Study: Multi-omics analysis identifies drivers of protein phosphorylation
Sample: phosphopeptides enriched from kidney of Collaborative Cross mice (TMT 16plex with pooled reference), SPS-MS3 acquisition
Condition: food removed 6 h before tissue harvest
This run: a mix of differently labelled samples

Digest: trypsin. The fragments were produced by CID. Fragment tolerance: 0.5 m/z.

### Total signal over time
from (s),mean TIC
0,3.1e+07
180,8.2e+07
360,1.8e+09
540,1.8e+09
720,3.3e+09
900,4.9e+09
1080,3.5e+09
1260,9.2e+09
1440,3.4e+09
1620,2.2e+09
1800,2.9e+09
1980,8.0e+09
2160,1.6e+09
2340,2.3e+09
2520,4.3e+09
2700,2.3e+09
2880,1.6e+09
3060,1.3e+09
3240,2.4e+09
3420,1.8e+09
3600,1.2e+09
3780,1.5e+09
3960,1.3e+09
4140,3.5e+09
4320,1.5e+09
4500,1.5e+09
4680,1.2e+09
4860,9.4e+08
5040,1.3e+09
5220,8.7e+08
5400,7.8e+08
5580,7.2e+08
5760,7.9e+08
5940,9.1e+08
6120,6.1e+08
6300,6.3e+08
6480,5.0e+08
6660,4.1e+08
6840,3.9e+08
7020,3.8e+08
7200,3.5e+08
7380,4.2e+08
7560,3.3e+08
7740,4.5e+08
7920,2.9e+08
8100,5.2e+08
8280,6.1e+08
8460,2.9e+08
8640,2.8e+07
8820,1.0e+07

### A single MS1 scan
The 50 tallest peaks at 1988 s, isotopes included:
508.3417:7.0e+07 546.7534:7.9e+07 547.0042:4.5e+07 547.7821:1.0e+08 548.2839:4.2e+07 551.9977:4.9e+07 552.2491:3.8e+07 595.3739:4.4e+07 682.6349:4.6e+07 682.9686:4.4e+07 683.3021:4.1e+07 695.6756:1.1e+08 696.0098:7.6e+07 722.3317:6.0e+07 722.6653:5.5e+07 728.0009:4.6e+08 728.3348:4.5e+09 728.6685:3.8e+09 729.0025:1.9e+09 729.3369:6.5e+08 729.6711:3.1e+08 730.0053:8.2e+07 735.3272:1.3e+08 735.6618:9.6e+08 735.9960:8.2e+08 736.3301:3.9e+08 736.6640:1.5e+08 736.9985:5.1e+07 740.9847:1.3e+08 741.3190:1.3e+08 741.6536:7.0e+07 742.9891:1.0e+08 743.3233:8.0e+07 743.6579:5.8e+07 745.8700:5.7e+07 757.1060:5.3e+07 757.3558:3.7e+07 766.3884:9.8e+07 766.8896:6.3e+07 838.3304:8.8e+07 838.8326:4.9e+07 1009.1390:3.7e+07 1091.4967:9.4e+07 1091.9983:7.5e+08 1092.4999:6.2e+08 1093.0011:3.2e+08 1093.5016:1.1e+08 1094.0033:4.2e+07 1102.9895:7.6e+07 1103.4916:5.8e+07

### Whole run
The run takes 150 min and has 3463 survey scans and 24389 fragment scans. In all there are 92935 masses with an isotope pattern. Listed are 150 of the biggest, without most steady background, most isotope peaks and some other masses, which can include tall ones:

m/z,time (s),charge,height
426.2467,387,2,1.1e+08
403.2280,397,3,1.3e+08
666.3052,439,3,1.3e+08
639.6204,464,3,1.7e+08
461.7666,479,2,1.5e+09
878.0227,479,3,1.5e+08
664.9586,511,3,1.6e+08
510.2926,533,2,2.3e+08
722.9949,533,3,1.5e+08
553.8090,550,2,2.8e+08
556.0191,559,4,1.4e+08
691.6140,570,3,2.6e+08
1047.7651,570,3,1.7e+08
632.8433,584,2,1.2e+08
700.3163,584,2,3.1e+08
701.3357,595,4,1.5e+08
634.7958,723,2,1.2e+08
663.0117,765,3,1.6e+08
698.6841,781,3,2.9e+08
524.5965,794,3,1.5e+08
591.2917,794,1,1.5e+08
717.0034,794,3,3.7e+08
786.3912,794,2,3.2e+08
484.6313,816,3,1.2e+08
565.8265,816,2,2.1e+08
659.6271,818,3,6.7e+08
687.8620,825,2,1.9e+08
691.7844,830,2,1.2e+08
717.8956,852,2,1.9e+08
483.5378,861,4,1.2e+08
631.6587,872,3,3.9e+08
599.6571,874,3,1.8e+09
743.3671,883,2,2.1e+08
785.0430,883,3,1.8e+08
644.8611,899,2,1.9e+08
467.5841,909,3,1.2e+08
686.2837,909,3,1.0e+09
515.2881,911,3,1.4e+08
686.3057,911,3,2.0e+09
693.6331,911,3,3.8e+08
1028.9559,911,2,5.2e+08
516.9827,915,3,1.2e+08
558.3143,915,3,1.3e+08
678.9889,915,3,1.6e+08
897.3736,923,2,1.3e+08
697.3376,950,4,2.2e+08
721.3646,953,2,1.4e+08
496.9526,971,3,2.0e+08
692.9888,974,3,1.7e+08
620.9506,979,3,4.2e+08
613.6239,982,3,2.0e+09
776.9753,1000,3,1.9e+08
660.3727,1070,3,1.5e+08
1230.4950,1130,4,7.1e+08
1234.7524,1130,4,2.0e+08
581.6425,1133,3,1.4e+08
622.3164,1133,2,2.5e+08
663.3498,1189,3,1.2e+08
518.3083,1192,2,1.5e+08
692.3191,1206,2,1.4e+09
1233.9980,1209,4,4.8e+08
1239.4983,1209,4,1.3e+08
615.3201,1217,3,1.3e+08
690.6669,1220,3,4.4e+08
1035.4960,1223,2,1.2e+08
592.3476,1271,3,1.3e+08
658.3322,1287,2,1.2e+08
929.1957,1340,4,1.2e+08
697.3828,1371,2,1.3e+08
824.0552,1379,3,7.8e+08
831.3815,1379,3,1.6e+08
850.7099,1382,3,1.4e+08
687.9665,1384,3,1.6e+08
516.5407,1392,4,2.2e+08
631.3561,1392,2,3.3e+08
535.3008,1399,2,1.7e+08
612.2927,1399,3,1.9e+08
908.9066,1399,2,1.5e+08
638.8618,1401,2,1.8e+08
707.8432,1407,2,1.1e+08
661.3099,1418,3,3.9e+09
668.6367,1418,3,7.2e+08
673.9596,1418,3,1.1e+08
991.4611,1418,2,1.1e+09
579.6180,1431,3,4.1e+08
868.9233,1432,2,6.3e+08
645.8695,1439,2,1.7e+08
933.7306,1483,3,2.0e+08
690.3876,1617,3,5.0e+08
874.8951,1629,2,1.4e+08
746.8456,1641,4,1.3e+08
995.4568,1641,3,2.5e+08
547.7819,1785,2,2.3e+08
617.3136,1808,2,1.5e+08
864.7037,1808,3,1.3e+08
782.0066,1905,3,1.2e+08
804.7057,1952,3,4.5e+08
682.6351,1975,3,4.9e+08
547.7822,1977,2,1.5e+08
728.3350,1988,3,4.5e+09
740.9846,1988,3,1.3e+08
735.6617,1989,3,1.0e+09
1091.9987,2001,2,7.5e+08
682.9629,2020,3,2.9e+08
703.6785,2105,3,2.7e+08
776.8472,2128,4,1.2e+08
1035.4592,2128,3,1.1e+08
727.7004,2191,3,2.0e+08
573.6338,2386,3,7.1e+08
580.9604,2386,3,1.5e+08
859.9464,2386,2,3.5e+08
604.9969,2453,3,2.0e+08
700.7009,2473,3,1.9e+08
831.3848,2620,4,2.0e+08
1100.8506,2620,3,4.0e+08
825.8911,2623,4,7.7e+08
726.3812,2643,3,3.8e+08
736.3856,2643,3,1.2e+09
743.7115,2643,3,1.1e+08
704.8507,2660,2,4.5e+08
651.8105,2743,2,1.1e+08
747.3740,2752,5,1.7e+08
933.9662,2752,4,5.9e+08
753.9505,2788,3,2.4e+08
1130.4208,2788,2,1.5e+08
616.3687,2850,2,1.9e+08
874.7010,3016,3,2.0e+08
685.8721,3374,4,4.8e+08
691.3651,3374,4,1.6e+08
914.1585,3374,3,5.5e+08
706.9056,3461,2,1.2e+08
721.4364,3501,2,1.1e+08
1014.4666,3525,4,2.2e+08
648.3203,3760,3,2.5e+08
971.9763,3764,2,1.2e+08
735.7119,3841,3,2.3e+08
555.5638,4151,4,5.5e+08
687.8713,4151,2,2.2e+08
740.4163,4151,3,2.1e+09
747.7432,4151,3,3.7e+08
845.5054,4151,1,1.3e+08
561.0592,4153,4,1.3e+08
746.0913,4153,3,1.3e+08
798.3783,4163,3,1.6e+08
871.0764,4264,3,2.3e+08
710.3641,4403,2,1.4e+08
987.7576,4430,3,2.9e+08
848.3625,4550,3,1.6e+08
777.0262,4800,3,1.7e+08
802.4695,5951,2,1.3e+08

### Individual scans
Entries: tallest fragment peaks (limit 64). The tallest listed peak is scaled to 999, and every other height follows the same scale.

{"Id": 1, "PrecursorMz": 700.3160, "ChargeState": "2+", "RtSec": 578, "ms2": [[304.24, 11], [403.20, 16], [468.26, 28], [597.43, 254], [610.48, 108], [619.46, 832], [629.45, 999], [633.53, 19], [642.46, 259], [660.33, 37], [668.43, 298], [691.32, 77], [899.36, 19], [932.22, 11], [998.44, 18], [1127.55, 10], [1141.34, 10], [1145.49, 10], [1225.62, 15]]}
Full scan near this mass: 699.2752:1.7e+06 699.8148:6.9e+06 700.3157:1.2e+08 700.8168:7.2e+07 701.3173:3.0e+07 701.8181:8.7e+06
Fragment assignments: 304.24 -> y2, 403.20 -> y3, 468.26 -> b1, 899.36 -> b6-H3PO4, 998.44 -> b7-H3PO4, 1127.55 -> b8-H3PO4, 691.32 -> precursor-H2O^2+
Proposed sequence: [TMTpro]-YGM[Oxidation]GTS[Phospho]VER, about even; else [TMTpro]-YGM[Oxidation]GT[Phospho]SVER, less likely
Positional isomers that this scan does not fully resolve.

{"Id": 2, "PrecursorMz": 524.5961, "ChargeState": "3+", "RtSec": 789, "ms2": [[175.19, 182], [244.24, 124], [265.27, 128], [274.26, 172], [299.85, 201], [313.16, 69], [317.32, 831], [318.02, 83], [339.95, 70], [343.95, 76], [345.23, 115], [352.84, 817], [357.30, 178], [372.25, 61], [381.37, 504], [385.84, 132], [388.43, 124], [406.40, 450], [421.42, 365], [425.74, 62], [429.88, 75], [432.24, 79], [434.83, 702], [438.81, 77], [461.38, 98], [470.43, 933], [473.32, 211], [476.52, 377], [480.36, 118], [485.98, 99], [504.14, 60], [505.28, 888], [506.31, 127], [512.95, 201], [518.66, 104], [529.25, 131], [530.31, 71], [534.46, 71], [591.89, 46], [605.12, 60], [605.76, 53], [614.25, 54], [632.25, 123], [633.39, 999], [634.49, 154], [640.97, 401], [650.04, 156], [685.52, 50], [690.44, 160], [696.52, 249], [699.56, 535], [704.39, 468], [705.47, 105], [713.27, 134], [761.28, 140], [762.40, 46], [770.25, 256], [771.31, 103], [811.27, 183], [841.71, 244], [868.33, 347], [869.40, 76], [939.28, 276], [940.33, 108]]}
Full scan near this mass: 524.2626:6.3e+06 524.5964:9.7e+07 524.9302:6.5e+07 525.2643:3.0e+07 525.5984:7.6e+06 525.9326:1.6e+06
Fragment assignments: 175.19 -> y1, 274.26 -> y2, 345.23 -> y3, 432.24 -> y4, 529.25 -> y5, 265.27 -> y5^2+, 811.27 -> y7, 406.40 -> y7^2+, 868.33 -> y8, 434.83 -> y8^2+, 939.28 -> y9, 470.43 -> y9^2+, 534.46 -> y10^2+, 505.28 -> b2, 633.39 -> b3, 704.39 -> b4, 761.28 -> b5, 438.81 -> b6^2+, 614.25 -> b9^2+, 650.04 -> b10^2+, 699.56 -> b11^2+, 299.85 -> y6-H3PO4^2+, 713.27 -> y7-H3PO4, 357.30 -> y7-H3PO4^2+, 385.84 -> y8-H3PO4^2+, 425.74 -> y8-H2O^2+, 421.42 -> y9-H3PO4^2+, 461.38 -> y9-H2O^2+, 429.88 -> b6-H2O^2+, 473.32 -> b7-H3PO4^2+, 640.97 -> b10-H2O^2+, 690.44 -> b11-H2O^2+, 518.66 -> precursor-H2O^3+, 506.31 -> b2 isotope, 634.49 -> b3 isotope, 705.47 -> b4 isotope, 762.40 -> b5 isotope, 869.40 -> y8 isotope, 940.33 -> y9 isotope
Proposed sequence: [TMTpro]-TVQAGDS[Phospho]PSAVR, almost certain

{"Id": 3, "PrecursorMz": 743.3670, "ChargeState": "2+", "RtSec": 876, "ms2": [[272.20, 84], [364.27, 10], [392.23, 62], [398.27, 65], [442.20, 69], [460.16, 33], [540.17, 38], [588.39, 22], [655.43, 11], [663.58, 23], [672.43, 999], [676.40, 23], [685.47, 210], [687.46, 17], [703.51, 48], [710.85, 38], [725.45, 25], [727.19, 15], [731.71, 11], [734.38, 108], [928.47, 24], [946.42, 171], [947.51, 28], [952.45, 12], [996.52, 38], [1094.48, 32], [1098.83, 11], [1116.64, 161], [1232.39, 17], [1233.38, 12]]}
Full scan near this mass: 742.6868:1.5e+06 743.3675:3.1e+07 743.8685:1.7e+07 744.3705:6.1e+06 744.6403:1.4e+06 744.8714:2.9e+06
Fragment assignments: 272.20 -> y2, 540.17 -> y4, 1094.48 -> y10, 392.23 -> b1, 588.39 -> b3, 687.46 -> b4, 946.42 -> b7, 442.20 -> y4-H3PO4, 996.52 -> y10-H3PO4, 928.47 -> b7-H2O, 1116.64 -> b9-H3PO4, 364.27 -> a1, 734.38 -> precursor-H2O^2+, 947.51 -> b7 isotope
Proposed sequence: [TMTpro]-SPVVSGDTS[Phospho]PR, highly likely

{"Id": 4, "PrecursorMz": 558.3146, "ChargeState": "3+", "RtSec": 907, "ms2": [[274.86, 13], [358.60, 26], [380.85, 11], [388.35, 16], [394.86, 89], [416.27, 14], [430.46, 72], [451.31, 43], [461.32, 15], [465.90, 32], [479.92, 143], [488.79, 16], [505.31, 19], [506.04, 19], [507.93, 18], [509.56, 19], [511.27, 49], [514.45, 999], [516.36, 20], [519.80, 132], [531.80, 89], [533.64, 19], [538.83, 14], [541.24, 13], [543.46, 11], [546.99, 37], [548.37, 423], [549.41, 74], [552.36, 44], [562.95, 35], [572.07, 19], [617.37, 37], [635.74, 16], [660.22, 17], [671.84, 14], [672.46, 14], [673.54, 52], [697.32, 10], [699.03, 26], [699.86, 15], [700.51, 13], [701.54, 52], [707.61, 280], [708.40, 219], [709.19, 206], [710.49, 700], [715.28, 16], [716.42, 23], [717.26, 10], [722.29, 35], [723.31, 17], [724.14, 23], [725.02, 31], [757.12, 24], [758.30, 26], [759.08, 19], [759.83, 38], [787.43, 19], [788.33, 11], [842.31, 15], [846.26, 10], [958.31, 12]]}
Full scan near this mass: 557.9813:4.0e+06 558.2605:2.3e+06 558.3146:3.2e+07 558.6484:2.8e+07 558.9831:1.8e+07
Fragment assignments: 451.31 -> y1, 548.37 -> y2, 394.86 -> b4^2+, 430.46 -> b5^2+, 479.92 -> b6^2+, 617.37 -> y3-H3PO4, 716.42 -> y4-H3PO4, 514.45 -> b7-H3PO4^2+, 562.95 -> b8-H3PO4^2+, 549.41 -> y2 isotope, 717.26 -> y4-H3PO4 isotope
Proposed sequence: [TMTpro]-RPTEAVS[Phospho]PK[TMTpro], almost certain

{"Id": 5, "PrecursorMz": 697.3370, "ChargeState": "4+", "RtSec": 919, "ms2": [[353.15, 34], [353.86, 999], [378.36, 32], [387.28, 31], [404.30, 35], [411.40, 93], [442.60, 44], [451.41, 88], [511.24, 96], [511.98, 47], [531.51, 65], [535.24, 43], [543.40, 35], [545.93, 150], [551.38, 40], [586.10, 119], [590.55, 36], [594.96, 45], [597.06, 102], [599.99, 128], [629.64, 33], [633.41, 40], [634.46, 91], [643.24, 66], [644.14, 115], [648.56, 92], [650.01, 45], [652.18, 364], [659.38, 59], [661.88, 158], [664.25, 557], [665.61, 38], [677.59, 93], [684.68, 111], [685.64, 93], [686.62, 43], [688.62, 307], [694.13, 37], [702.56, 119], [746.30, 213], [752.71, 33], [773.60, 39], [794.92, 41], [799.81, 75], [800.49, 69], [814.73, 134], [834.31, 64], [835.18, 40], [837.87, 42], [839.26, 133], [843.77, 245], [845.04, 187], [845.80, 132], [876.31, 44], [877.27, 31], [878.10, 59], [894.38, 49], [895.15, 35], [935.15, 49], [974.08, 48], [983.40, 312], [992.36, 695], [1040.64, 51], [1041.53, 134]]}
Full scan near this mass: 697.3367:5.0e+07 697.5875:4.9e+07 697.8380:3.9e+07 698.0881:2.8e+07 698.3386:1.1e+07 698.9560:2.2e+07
Fragment assignments: 451.41 -> y1, 353.86 -> y3^2+, 411.40 -> y4^2+, 511.24 -> y6^2+, 404.30 -> b1, 535.24 -> b2, 599.99 -> b7^2+, 983.40 -> b14^2+, 545.93 -> y7-H3PO4^2+, 702.56 -> y10-H3PO4^2+, 814.73 -> y12-H3PO4^2+, 834.31 -> b12-H3PO4^2+, 992.36 -> b15-H3PO4^2+, 661.88 -> b15-H3PO4^3+, 652.18 -> y9-H3PO4^2+ or y8^2+, 688.62 -> y3-H2O or b15-H2O^3+
Proposed sequence: [TMTpro]-VMHTQC[Carbamidomethyl]HSTPDS[Phospho]AEDVRK[TMTpro], highly likely

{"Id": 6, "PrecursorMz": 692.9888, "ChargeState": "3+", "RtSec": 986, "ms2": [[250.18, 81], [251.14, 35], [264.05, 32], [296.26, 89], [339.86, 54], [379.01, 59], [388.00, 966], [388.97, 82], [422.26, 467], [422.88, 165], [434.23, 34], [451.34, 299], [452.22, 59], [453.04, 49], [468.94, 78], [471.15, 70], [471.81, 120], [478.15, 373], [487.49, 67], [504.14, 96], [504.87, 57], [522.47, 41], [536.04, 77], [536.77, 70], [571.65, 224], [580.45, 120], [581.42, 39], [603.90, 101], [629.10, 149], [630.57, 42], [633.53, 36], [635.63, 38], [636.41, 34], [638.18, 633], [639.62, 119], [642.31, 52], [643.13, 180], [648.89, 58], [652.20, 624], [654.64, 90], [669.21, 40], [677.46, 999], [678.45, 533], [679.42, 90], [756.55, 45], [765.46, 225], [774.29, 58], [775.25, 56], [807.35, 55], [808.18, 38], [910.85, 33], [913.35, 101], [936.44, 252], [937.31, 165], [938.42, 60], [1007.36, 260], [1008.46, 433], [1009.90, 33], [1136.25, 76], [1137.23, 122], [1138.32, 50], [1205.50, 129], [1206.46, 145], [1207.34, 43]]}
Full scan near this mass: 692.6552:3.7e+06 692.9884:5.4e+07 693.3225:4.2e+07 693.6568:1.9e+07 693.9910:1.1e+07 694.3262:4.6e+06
Fragment assignments: 451.34 -> y1, 580.45 -> y2, 677.46 -> y3, 388.00 -> y4^2+, 536.04 -> y6^2+, 571.65 -> y7^2+, 807.35 -> b4, 936.44 -> b5, 1007.36 -> b6, 504.14 -> b6^2+, 652.20 -> b8^2+, 756.55 -> y4-H2O, 422.26 -> y5-H3PO4^2+, 522.47 -> y7-H3PO4^2+, 1205.50 -> b8-H3PO4, 452.22 -> y1 isotope, 581.42 -> y2 isotope, 937.31 -> b5 isotope
Proposed sequence: [TMTpro]-EEDEEAES[Phospho]PPEK[TMTpro], almost certain

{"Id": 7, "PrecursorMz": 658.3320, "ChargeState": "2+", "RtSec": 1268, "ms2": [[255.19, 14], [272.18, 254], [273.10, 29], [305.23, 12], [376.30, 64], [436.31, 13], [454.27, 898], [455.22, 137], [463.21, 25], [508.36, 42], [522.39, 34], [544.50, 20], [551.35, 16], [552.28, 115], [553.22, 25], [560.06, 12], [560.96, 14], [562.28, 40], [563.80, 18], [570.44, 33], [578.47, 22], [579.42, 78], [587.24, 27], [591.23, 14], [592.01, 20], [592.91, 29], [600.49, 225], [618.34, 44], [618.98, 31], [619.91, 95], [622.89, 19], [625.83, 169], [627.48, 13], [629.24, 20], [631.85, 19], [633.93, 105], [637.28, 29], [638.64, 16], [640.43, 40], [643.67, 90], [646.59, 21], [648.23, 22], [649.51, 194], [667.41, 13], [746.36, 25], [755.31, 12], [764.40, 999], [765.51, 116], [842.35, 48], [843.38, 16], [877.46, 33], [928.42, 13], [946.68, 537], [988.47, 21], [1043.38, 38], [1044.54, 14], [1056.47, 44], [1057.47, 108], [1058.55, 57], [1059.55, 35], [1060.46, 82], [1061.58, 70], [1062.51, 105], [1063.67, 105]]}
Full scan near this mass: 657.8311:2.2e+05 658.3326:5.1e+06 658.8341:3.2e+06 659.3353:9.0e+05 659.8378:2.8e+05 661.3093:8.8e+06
Fragment assignments: 272.18 -> y2, 552.28 -> y4, 376.30 -> b1, 463.21 -> b2, 562.28 -> b3, 764.40 -> b5, 877.46 -> b6, 454.27 -> y4-H3PO4, 842.35 -> y8-H3PO4, 746.36 -> b5-H2O, 946.68 -> b7-H3PO4, 455.22 -> y4-H3PO4 isotope, 553.22 -> y4 isotope, 765.51 -> b5 isotope, 843.38 -> y8-H3PO4 isotope
Proposed sequence: [TMTpro]-ASVSDLS[Phospho]PR, almost certain

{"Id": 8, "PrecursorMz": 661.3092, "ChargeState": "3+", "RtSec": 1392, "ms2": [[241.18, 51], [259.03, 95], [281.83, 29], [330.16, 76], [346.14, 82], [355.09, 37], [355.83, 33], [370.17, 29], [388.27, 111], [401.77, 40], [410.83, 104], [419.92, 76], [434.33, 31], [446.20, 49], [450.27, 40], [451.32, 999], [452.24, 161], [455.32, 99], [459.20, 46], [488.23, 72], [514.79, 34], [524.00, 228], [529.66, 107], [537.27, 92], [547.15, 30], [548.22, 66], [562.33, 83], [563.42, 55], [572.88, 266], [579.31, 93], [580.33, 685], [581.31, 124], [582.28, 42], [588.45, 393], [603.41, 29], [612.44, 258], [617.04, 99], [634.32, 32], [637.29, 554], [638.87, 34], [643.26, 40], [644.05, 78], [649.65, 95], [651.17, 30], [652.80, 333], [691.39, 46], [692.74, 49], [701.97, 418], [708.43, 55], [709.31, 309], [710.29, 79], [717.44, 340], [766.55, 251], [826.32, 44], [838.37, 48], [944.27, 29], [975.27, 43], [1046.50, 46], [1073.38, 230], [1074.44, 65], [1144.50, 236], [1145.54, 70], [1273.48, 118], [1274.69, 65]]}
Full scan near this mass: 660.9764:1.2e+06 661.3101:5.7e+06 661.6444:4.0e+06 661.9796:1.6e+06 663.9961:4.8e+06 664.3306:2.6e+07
Fragment assignments: 451.32 -> y1, 580.33 -> y2, 709.31 -> y3, 838.37 -> y4, 455.32 -> y5^2+, 944.27 -> b5, 1073.38 -> b6, 537.27 -> b6^2+, 1144.50 -> b7, 572.88 -> b7^2+, 1273.48 -> b8, 637.29 -> b8^2+, 701.97 -> b9^2+, 766.55 -> b10^2+, 562.33 -> y2-H2O, 691.39 -> y3-H2O, 446.20 -> y5-H2O^2+, 488.23 -> b6-H3PO4^2+, 1046.50 -> b7-H3PO4, 524.00 -> b7-H3PO4^2+, 588.45 -> b8-H3PO4^2+, 652.80 -> b9-H3PO4^2+, 692.74 -> b9-H2O^2+, 717.44 -> b10-H3PO4^2+, 452.24 -> y1 isotope, 581.31 -> y2 isotope, 710.29 -> y3 isotope, 1074.44 -> b6 isotope, 1145.54 -> b7 isotope
Proposed sequence: [TMTpro]-EIS[Phospho]DDEAEEEK[TMTpro], almost certain

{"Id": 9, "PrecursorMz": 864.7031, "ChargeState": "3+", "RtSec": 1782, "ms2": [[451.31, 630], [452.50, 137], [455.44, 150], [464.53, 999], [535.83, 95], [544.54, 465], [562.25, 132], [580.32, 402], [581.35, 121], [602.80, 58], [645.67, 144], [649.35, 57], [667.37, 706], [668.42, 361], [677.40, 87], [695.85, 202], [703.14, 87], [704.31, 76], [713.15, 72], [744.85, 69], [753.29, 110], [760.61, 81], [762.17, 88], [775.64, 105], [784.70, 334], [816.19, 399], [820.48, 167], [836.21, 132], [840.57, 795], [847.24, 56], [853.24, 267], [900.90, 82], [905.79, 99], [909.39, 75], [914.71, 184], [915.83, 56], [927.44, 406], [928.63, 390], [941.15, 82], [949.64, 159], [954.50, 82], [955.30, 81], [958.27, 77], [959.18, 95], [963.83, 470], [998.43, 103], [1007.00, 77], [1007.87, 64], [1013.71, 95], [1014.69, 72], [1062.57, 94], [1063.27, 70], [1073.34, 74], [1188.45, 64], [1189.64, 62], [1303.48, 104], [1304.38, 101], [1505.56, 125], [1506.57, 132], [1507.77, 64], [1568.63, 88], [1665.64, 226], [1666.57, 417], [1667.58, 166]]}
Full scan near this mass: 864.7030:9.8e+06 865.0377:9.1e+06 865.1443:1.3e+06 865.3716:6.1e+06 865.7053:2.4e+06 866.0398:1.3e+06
Fragment assignments: 451.31 -> y1, 580.32 -> y2, 667.37 -> y3, 927.44 -> y5, 464.53 -> y5^2+, 544.54 -> y6^2+, 645.67 -> y8^2+, 703.14 -> y9^2+, 760.61 -> y10^2+, 562.25 -> b3, 677.40 -> b4, 1073.34 -> b7, 1188.45 -> b8, 1303.48 -> b9, 695.85 -> b10^2+, 1505.56 -> b11, 753.29 -> b11^2+, 1665.64 -> b12, 963.83 -> b14^2+, 784.70 -> b12-H3PO4^2+, 914.71 -> b14-H3PO4^2+, 954.50 -> b14-H2O^2+, 1062.57 -> b16-H2O^2+, 452.50 -> y1 isotope, 581.35 -> y2 isotope, 668.42 -> y3 isotope, 1304.38 -> b9 isotope, 1506.57 -> b11 isotope
Proposed sequence: [TMTpro]-GSLDS[Phospho]DNDDSDC[Carbamidomethyl]PYSEK[TMTpro], more likely than not; else [TMTpro]-GS[Phospho]LDSDNDDSDC[Carbamidomethyl]PYSEK[TMTpro], less likely
Positional isomers that this scan does not fully resolve.

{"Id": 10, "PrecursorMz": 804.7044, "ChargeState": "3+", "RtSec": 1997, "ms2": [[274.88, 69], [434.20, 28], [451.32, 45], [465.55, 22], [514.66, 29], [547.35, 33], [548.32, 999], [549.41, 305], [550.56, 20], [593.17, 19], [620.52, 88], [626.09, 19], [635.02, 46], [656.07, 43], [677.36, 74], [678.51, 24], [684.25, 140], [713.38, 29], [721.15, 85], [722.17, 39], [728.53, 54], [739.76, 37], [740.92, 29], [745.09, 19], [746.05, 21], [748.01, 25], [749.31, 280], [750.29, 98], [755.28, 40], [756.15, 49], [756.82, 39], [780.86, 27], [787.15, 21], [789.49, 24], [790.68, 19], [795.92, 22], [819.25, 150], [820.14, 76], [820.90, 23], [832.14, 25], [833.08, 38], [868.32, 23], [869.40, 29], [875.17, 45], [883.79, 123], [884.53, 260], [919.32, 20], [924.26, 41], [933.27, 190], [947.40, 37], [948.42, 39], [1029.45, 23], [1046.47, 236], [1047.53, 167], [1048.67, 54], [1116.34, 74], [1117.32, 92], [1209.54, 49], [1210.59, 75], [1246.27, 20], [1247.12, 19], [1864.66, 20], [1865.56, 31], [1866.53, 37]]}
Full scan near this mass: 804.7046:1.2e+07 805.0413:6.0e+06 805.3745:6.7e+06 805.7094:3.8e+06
Fragment assignments: 451.32 -> y1, 548.32 -> y2, 274.88 -> y2^2+, 677.36 -> y3, 749.31 -> b4, 947.40 -> b6, 1046.47 -> b7, 1209.54 -> b8, 868.32 -> b12^2+, 1864.66 -> b13, 933.27 -> b13^2+, 635.02 -> y8-H3PO4^2+, 514.66 -> b7-H2O^2+, 755.28 -> b11-H3PO4^2+, 819.25 -> b12-H3PO4^2+, 883.79 -> b13-H3PO4^2+, 684.25 -> y8^2+ or y9-H3PO4^2+, 549.41 -> y2 isotope, 678.51 -> y3 isotope, 750.29 -> b4 isotope, 1047.53 -> b7 isotope
Proposed sequence: [TMTpro]-EGEEPTVYS[Phospho]DDEEPK[TMTpro], almost certain

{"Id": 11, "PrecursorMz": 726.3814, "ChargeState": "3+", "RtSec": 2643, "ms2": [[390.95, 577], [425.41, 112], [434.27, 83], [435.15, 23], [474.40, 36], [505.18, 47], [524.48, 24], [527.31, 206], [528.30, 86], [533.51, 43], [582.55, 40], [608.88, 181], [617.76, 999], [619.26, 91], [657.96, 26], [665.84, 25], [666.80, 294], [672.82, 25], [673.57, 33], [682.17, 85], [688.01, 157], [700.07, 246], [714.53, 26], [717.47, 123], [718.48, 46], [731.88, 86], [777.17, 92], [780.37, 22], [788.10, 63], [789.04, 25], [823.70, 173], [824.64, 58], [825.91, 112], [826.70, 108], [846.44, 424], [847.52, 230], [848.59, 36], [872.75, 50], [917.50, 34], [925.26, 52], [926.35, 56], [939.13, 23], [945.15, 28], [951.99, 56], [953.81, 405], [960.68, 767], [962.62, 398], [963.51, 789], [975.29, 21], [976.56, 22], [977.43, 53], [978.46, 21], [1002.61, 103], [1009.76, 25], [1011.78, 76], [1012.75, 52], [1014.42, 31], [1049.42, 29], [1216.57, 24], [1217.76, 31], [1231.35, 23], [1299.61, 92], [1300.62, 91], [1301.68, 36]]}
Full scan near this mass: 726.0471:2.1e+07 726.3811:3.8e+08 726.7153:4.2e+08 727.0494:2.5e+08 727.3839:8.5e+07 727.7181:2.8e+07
Fragment assignments: 527.31 -> y5, 390.95 -> y7^2+, 474.40 -> y8^2+, 582.55 -> y10^2+, 617.76 -> y11^2+, 666.80 -> y12^2+, 434.27 -> b1, 505.18 -> b2, 717.47 -> b4, 846.44 -> b5, 425.41 -> y8-H3PO4^2+, 533.51 -> y10-H3PO4^2+, 608.88 -> y11-H2O^2+, 682.17 -> y13-H3PO4^2+, 731.88 -> y14-H3PO4^2+, 788.10 -> y15-H3PO4^2+, 823.70 -> y16-H3PO4^2+, 1299.61 -> b10-H3PO4, 777.17 -> b12-H3PO4^2+, 917.50 -> b15-H3PO4^2+, 825.91 -> b12^2+ or b13-H3PO4^2+, 435.15 -> b1 isotope, 528.30 -> y5 isotope, 718.48 -> b4 isotope, 847.52 -> b5 isotope, 1300.62 -> b10-H3PO4 isotope
Proposed sequence: [TMTpro]-EALVEPASES[Phospho]PRPALAR, almost certain

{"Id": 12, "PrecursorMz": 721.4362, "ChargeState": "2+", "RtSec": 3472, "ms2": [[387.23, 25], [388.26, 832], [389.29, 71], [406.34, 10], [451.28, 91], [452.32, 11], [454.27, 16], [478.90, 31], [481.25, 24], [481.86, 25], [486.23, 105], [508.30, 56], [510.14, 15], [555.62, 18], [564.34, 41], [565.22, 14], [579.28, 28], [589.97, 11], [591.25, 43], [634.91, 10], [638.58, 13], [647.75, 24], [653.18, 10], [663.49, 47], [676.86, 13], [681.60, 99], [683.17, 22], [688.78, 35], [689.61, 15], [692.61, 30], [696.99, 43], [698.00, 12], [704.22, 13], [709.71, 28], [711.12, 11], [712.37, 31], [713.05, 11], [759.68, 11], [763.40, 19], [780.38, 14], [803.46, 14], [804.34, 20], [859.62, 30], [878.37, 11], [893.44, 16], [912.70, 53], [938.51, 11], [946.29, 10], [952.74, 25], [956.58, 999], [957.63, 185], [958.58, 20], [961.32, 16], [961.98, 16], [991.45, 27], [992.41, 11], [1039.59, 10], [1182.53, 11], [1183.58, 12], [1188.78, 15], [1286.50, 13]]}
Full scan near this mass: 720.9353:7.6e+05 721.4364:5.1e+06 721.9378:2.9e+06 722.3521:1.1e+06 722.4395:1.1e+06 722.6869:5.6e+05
Fragment assignments: 451.28 -> y1, 564.34 -> y2, 663.49 -> y3, 859.62 -> y5, 956.58 -> y6, 478.90 -> y6^2+, 486.23 -> b1, 991.45 -> b6, 712.37 -> precursor-H2O^2+, 452.32 -> y1 isotope, 957.63 -> y6 isotope, 992.41 -> b6 isotope
Proposed sequence: [TMTpro]-T[Phospho]PPVVIK[TMTpro], almost certain

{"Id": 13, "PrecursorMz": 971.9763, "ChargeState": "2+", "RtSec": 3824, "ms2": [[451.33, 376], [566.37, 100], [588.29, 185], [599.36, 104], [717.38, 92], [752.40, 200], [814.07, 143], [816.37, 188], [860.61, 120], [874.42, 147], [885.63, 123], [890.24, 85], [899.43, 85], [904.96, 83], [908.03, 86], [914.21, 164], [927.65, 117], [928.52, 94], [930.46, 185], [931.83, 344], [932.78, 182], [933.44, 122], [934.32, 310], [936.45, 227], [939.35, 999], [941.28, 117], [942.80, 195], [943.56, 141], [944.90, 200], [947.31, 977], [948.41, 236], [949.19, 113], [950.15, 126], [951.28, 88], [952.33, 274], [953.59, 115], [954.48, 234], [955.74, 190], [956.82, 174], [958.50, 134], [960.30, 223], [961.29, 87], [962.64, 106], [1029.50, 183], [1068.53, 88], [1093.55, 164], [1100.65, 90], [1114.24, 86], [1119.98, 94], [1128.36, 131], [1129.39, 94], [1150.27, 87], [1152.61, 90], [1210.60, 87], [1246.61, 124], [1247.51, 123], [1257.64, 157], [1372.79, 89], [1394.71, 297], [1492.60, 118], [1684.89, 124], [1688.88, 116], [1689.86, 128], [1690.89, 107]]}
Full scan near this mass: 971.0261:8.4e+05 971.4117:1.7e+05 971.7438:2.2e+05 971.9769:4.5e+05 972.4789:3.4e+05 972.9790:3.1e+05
Fragment assignments: 451.33 -> y1, 566.37 -> y2, 752.40 -> y3, 1029.50 -> y5, 1257.64 -> y7, 1372.79 -> y8, 1492.60 -> b9, 588.29 -> b3-H3PO4, 717.38 -> b4-H3PO4, 816.37 -> b5-H3PO4, 930.46 -> b6-H3PO4, 1093.55 -> b7-H3PO4, 1394.71 -> b9-H3PO4
Proposed sequence: [TMTpro]-S[Phospho]VDEVNYWDK[TMTpro], almost certain

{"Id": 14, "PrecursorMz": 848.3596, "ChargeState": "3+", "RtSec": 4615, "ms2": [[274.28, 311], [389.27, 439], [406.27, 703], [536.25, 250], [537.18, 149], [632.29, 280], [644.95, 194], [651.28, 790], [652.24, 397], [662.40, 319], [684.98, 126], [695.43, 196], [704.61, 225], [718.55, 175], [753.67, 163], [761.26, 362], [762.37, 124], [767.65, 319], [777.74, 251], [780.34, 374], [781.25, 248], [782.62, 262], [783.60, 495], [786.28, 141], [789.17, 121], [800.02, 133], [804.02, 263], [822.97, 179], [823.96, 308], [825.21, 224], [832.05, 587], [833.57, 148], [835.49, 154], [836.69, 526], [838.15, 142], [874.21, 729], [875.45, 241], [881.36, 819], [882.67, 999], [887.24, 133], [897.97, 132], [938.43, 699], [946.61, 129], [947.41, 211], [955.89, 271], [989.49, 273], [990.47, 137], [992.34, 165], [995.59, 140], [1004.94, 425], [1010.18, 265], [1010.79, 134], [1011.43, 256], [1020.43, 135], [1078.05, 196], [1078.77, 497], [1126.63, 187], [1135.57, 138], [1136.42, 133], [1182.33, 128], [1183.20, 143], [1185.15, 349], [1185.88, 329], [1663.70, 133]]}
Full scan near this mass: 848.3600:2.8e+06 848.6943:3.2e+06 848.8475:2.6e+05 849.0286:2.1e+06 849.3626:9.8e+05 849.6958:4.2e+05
Fragment assignments: 274.28 -> y2, 389.27 -> y3, 536.25 -> y4, 651.28 -> y5, 780.34 -> y6, 881.36 -> y7, 777.74 -> y12^2+, 835.49 -> y13^2+, 406.27 -> b1, 632.29 -> b3, 761.26 -> b4, 989.49 -> b6, 767.65 -> b10^2+, 832.05 -> b11^2+, 882.67 -> b12^2+, 1078.05 -> b15^2+, 1135.57 -> b16^2+, 1185.15 -> b17^2+, 992.34 -> y8-H2O, 786.28 -> y13-H3PO4^2+, 1020.43 -> y17-H3PO4^2+, 644.95 -> b9-H3PO4^2+, 684.98 -> b9-H2O^2+, 718.55 -> b10-H3PO4^2+, 822.97 -> b11-H2O^2+, 833.57 -> b12-H3PO4^2+, 897.97 -> b13-H3PO4^2+, 955.89 -> b14-H3PO4^2+, 995.59 -> b14-H2O^2+, 1126.63 -> b16-H2O^2+, 652.24 -> y5 isotope, 762.37 -> b4 isotope, 990.47 -> b6 isotope
Proposed sequence: [TMTpro]-TPEELDDS[Phospho]DFETEDFDVR, almost certain

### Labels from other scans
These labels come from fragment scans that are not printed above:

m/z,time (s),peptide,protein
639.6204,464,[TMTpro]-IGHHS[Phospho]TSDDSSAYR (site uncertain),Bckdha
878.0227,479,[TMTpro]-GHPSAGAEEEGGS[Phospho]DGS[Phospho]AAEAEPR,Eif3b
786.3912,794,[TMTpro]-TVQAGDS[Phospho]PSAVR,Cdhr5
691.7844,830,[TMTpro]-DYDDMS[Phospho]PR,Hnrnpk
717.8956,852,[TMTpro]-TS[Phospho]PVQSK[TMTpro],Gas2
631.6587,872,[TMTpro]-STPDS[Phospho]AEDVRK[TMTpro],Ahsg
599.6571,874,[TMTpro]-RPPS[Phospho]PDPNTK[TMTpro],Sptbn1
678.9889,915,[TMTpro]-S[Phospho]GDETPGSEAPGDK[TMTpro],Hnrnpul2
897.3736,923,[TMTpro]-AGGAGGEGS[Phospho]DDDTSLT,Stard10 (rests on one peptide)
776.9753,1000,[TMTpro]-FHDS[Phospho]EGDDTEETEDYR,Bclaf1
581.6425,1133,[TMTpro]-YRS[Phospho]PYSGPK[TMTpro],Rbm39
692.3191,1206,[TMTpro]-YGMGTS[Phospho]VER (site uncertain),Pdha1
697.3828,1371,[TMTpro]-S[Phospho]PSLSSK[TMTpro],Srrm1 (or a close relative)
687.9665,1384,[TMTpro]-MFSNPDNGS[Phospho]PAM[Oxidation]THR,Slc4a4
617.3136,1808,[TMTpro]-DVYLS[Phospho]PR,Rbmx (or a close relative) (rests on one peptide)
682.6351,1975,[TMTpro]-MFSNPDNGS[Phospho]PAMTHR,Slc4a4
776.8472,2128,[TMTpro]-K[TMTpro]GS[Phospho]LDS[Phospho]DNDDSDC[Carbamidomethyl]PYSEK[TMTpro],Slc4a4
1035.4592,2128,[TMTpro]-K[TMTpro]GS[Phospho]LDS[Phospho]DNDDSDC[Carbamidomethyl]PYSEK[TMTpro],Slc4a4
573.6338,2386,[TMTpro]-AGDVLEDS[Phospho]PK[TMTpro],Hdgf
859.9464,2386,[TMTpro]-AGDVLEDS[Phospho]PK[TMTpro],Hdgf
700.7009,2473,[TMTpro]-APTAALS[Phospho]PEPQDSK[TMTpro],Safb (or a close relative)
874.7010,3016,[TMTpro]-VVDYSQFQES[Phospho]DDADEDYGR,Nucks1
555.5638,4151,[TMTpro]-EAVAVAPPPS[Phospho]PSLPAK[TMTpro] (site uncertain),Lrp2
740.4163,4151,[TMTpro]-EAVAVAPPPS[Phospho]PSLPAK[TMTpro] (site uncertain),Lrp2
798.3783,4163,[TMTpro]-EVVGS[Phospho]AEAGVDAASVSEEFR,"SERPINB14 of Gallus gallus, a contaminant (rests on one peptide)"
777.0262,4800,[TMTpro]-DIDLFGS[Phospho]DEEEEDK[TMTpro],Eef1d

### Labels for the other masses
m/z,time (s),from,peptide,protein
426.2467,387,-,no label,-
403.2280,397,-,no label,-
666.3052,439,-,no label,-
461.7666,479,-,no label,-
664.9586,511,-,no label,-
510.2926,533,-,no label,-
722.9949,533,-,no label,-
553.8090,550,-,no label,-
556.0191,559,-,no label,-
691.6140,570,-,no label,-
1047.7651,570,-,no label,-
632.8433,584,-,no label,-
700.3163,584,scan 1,[TMTpro]-YGM[Oxidation]GTS[Phospho]VER (site uncertain),Pdha1
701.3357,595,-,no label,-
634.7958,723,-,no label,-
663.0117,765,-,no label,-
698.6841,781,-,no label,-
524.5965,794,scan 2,[TMTpro]-TVQAGDS[Phospho]PSAVR,Cdhr5
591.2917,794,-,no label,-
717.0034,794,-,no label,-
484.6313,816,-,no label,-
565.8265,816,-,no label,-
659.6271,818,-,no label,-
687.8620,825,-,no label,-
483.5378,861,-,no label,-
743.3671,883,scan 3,[TMTpro]-SPVVSGDTS[Phospho]PR,Mapt
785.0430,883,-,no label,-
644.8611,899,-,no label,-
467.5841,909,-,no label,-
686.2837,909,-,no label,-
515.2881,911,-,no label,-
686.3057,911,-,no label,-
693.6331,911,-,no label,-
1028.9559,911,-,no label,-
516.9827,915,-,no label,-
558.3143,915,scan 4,[TMTpro]-RPTEAVS[Phospho]PK[TMTpro],Srsf11
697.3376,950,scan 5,[TMTpro]-VMHTQC[Carbamidomethyl]HSTPDS[Phospho]AEDVRK[TMTpro],Ahsg
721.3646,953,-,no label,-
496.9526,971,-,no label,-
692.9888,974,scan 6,[TMTpro]-EEDEEAES[Phospho]PPEK[TMTpro],Nucks1
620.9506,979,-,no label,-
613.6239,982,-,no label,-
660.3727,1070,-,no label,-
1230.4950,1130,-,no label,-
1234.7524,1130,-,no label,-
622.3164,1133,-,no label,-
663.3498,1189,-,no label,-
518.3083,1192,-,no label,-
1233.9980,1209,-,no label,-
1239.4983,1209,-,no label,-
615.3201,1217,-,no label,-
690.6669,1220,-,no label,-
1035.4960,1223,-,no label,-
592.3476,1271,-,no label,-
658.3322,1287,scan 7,[TMTpro]-ASVSDLS[Phospho]PR,Thrap3
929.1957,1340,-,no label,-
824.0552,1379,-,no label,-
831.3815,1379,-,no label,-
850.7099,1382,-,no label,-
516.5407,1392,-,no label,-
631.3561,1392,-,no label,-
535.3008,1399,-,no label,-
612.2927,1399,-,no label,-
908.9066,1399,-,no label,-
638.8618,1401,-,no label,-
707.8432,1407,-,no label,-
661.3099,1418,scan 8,[TMTpro]-EIS[Phospho]DDEAEEEK[TMTpro],Hsp90ab1
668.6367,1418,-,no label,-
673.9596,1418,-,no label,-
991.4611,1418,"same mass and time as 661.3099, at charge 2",[TMTpro]-EIS[Phospho]DDEAEEEK[TMTpro],Hsp90ab1
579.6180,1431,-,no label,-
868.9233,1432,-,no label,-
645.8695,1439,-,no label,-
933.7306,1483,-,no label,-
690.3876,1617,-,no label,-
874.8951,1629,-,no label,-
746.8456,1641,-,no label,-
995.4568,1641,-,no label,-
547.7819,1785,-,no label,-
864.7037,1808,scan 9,[TMTpro]-GSLDS[Phospho]DNDDSDC[Carbamidomethyl]PYSEK[TMTpro] (site uncertain),Slc4a4
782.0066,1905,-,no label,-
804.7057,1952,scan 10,[TMTpro]-EGEEPTVYS[Phospho]DDEEPK[TMTpro],Pgrmc1
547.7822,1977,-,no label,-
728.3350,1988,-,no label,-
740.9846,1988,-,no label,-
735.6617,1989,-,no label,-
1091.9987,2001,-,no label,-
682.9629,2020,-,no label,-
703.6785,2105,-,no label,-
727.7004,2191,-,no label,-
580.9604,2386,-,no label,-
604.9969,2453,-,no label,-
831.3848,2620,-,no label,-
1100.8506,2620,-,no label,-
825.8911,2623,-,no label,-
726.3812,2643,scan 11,[TMTpro]-EALVEPASES[Phospho]PRPALAR,Nherf1
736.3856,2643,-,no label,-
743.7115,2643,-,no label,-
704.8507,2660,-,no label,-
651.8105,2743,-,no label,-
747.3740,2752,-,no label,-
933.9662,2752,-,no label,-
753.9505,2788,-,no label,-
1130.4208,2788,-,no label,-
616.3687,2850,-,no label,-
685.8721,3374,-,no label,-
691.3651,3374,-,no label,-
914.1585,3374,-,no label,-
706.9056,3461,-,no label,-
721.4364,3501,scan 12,[TMTpro]-T[Phospho]PPVVIK[TMTpro],Syap1
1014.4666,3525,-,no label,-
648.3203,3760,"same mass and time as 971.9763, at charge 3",[TMTpro]-S[Phospho]VDEVNYWDK[TMTpro],Bckdha
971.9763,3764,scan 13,[TMTpro]-S[Phospho]VDEVNYWDK[TMTpro],Bckdha
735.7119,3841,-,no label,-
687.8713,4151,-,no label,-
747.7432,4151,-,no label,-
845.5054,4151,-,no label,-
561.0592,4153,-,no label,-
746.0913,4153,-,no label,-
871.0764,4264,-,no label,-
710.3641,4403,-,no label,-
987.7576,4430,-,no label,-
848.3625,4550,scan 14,[TMTpro]-TPEELDDS[Phospho]DFETEDFDVR,Ctnna1
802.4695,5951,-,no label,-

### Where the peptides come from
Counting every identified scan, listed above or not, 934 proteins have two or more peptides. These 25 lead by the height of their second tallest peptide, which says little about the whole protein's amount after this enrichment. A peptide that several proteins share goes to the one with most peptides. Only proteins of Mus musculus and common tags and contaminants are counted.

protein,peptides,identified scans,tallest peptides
"Alpha-2-HS-glycoprotein (Ahsg, P29699)",7,15,3.9e+08 2.2e+08 1.0e+08
"Nuclear ubiquitous casein and cyclin-dependent kinase substrate 1 (Nucks1, Q80XU3)",13,20,2.0e+08 1.7e+08 1.5e+07
"Electrogenic sodium bicarbonate cotransporter 1 (Slc4a4, O88343)",8,27,4.9e+08 1.3e+08 1.1e+08
"2-oxoisovalerate dehydrogenase subunit alpha, mitochondrial (Bckdha, P50136)",3,4,1.7e+08 1.2e+08 0
"Low-density lipoprotein receptor-related protein 2 (Lrp2, A2ARV4)",13,22,5.5e+08 9.2e+07 8.7e+07
"Bcl-2-associated transcription factor 1 (Bclaf1, Q8K019)",11,17,1.9e+08 9.2e+07 2.1e+07
"Serine and arginine-rich splicing factor 11 (Srsf11, E9Q6E5)",5,8,1.3e+08 9.2e+07 1.1e+07
"Thyroid hormone receptor-associated protein 3 (Thrap3, Q569Z6)",11,17,1.2e+08 8.8e+07 2.2e+07
"Large neutral amino acids transporter small subunit 4 (Slc43a2, Q8CGA3)",3,5,1.2e+08 8.8e+07 0
"Spectrin beta chain, non-erythrocytic 1 (Sptbn1, Q62261)",11,20,1.8e+09 7.9e+07 2.7e+07
"Serine/arginine repetitive matrix protein 1 (Srrm1, Q52KI8)",22,35,1.3e+08 7.8e+07 6.5e+07
"Calnexin (Canx, P35564)",5,10,2.6e+09 7.8e+07 5.5e+07
"Na(+)/H(+) exchange regulatory cofactor NHE-RF1 (Nherf1, P70441)",5,15,3.8e+08 6.8e+07 3.4e+06
"Tensin-1 (Tns1, E9Q0S6)",30,47,7.1e+07 6.0e+07 4.5e+07
"Elongation factor 1-delta (Eef1d, P57776)",2,9,1.7e+08 5.1e+07
"Vinculin (Vcl, Q64727)",6,10,4.8e+07 4.5e+07 5.9e+06
"RNA-binding protein 39 (Rbm39, Q8VH51)",2,4,1.4e+08 4.0e+07
"Apoptotic chromatin condensation inducer in the nucleus (Acin1, Q9JIX8)",12,21,6.6e+07 3.9e+07 3.8e+07
"Ladinin-1 (Lad1, P57016)",6,9,6.8e+07 3.8e+07 1.3e+07
"Hepatoma-derived growth factor (Hdgf, P51859)",4,9,3.5e+08 3.6e+07 4.0e+06
"Hemoglobin subunit alpha (Hba, P01942)",4,9,5.7e+07 3.4e+07 8.2e+06
"Membrane-associated progesterone receptor component 2 (Pgrmc2, Q80UU9)",2,2,5.3e+07 3.3e+07
"Translocation protein SEC62 (Sec62, Q8BU14)",5,7,4.4e+07 3.1e+07 3.5e+06
"Serine/arginine repetitive matrix protein 2 (Srrm2, Q8BTI8)",39,57,8.5e+07 3.0e+07 2.8e+07
"Sodium-dependent phosphate transport protein 2A (Slc34a1, Q60825)",2,9,3.0e+07 3.0e+07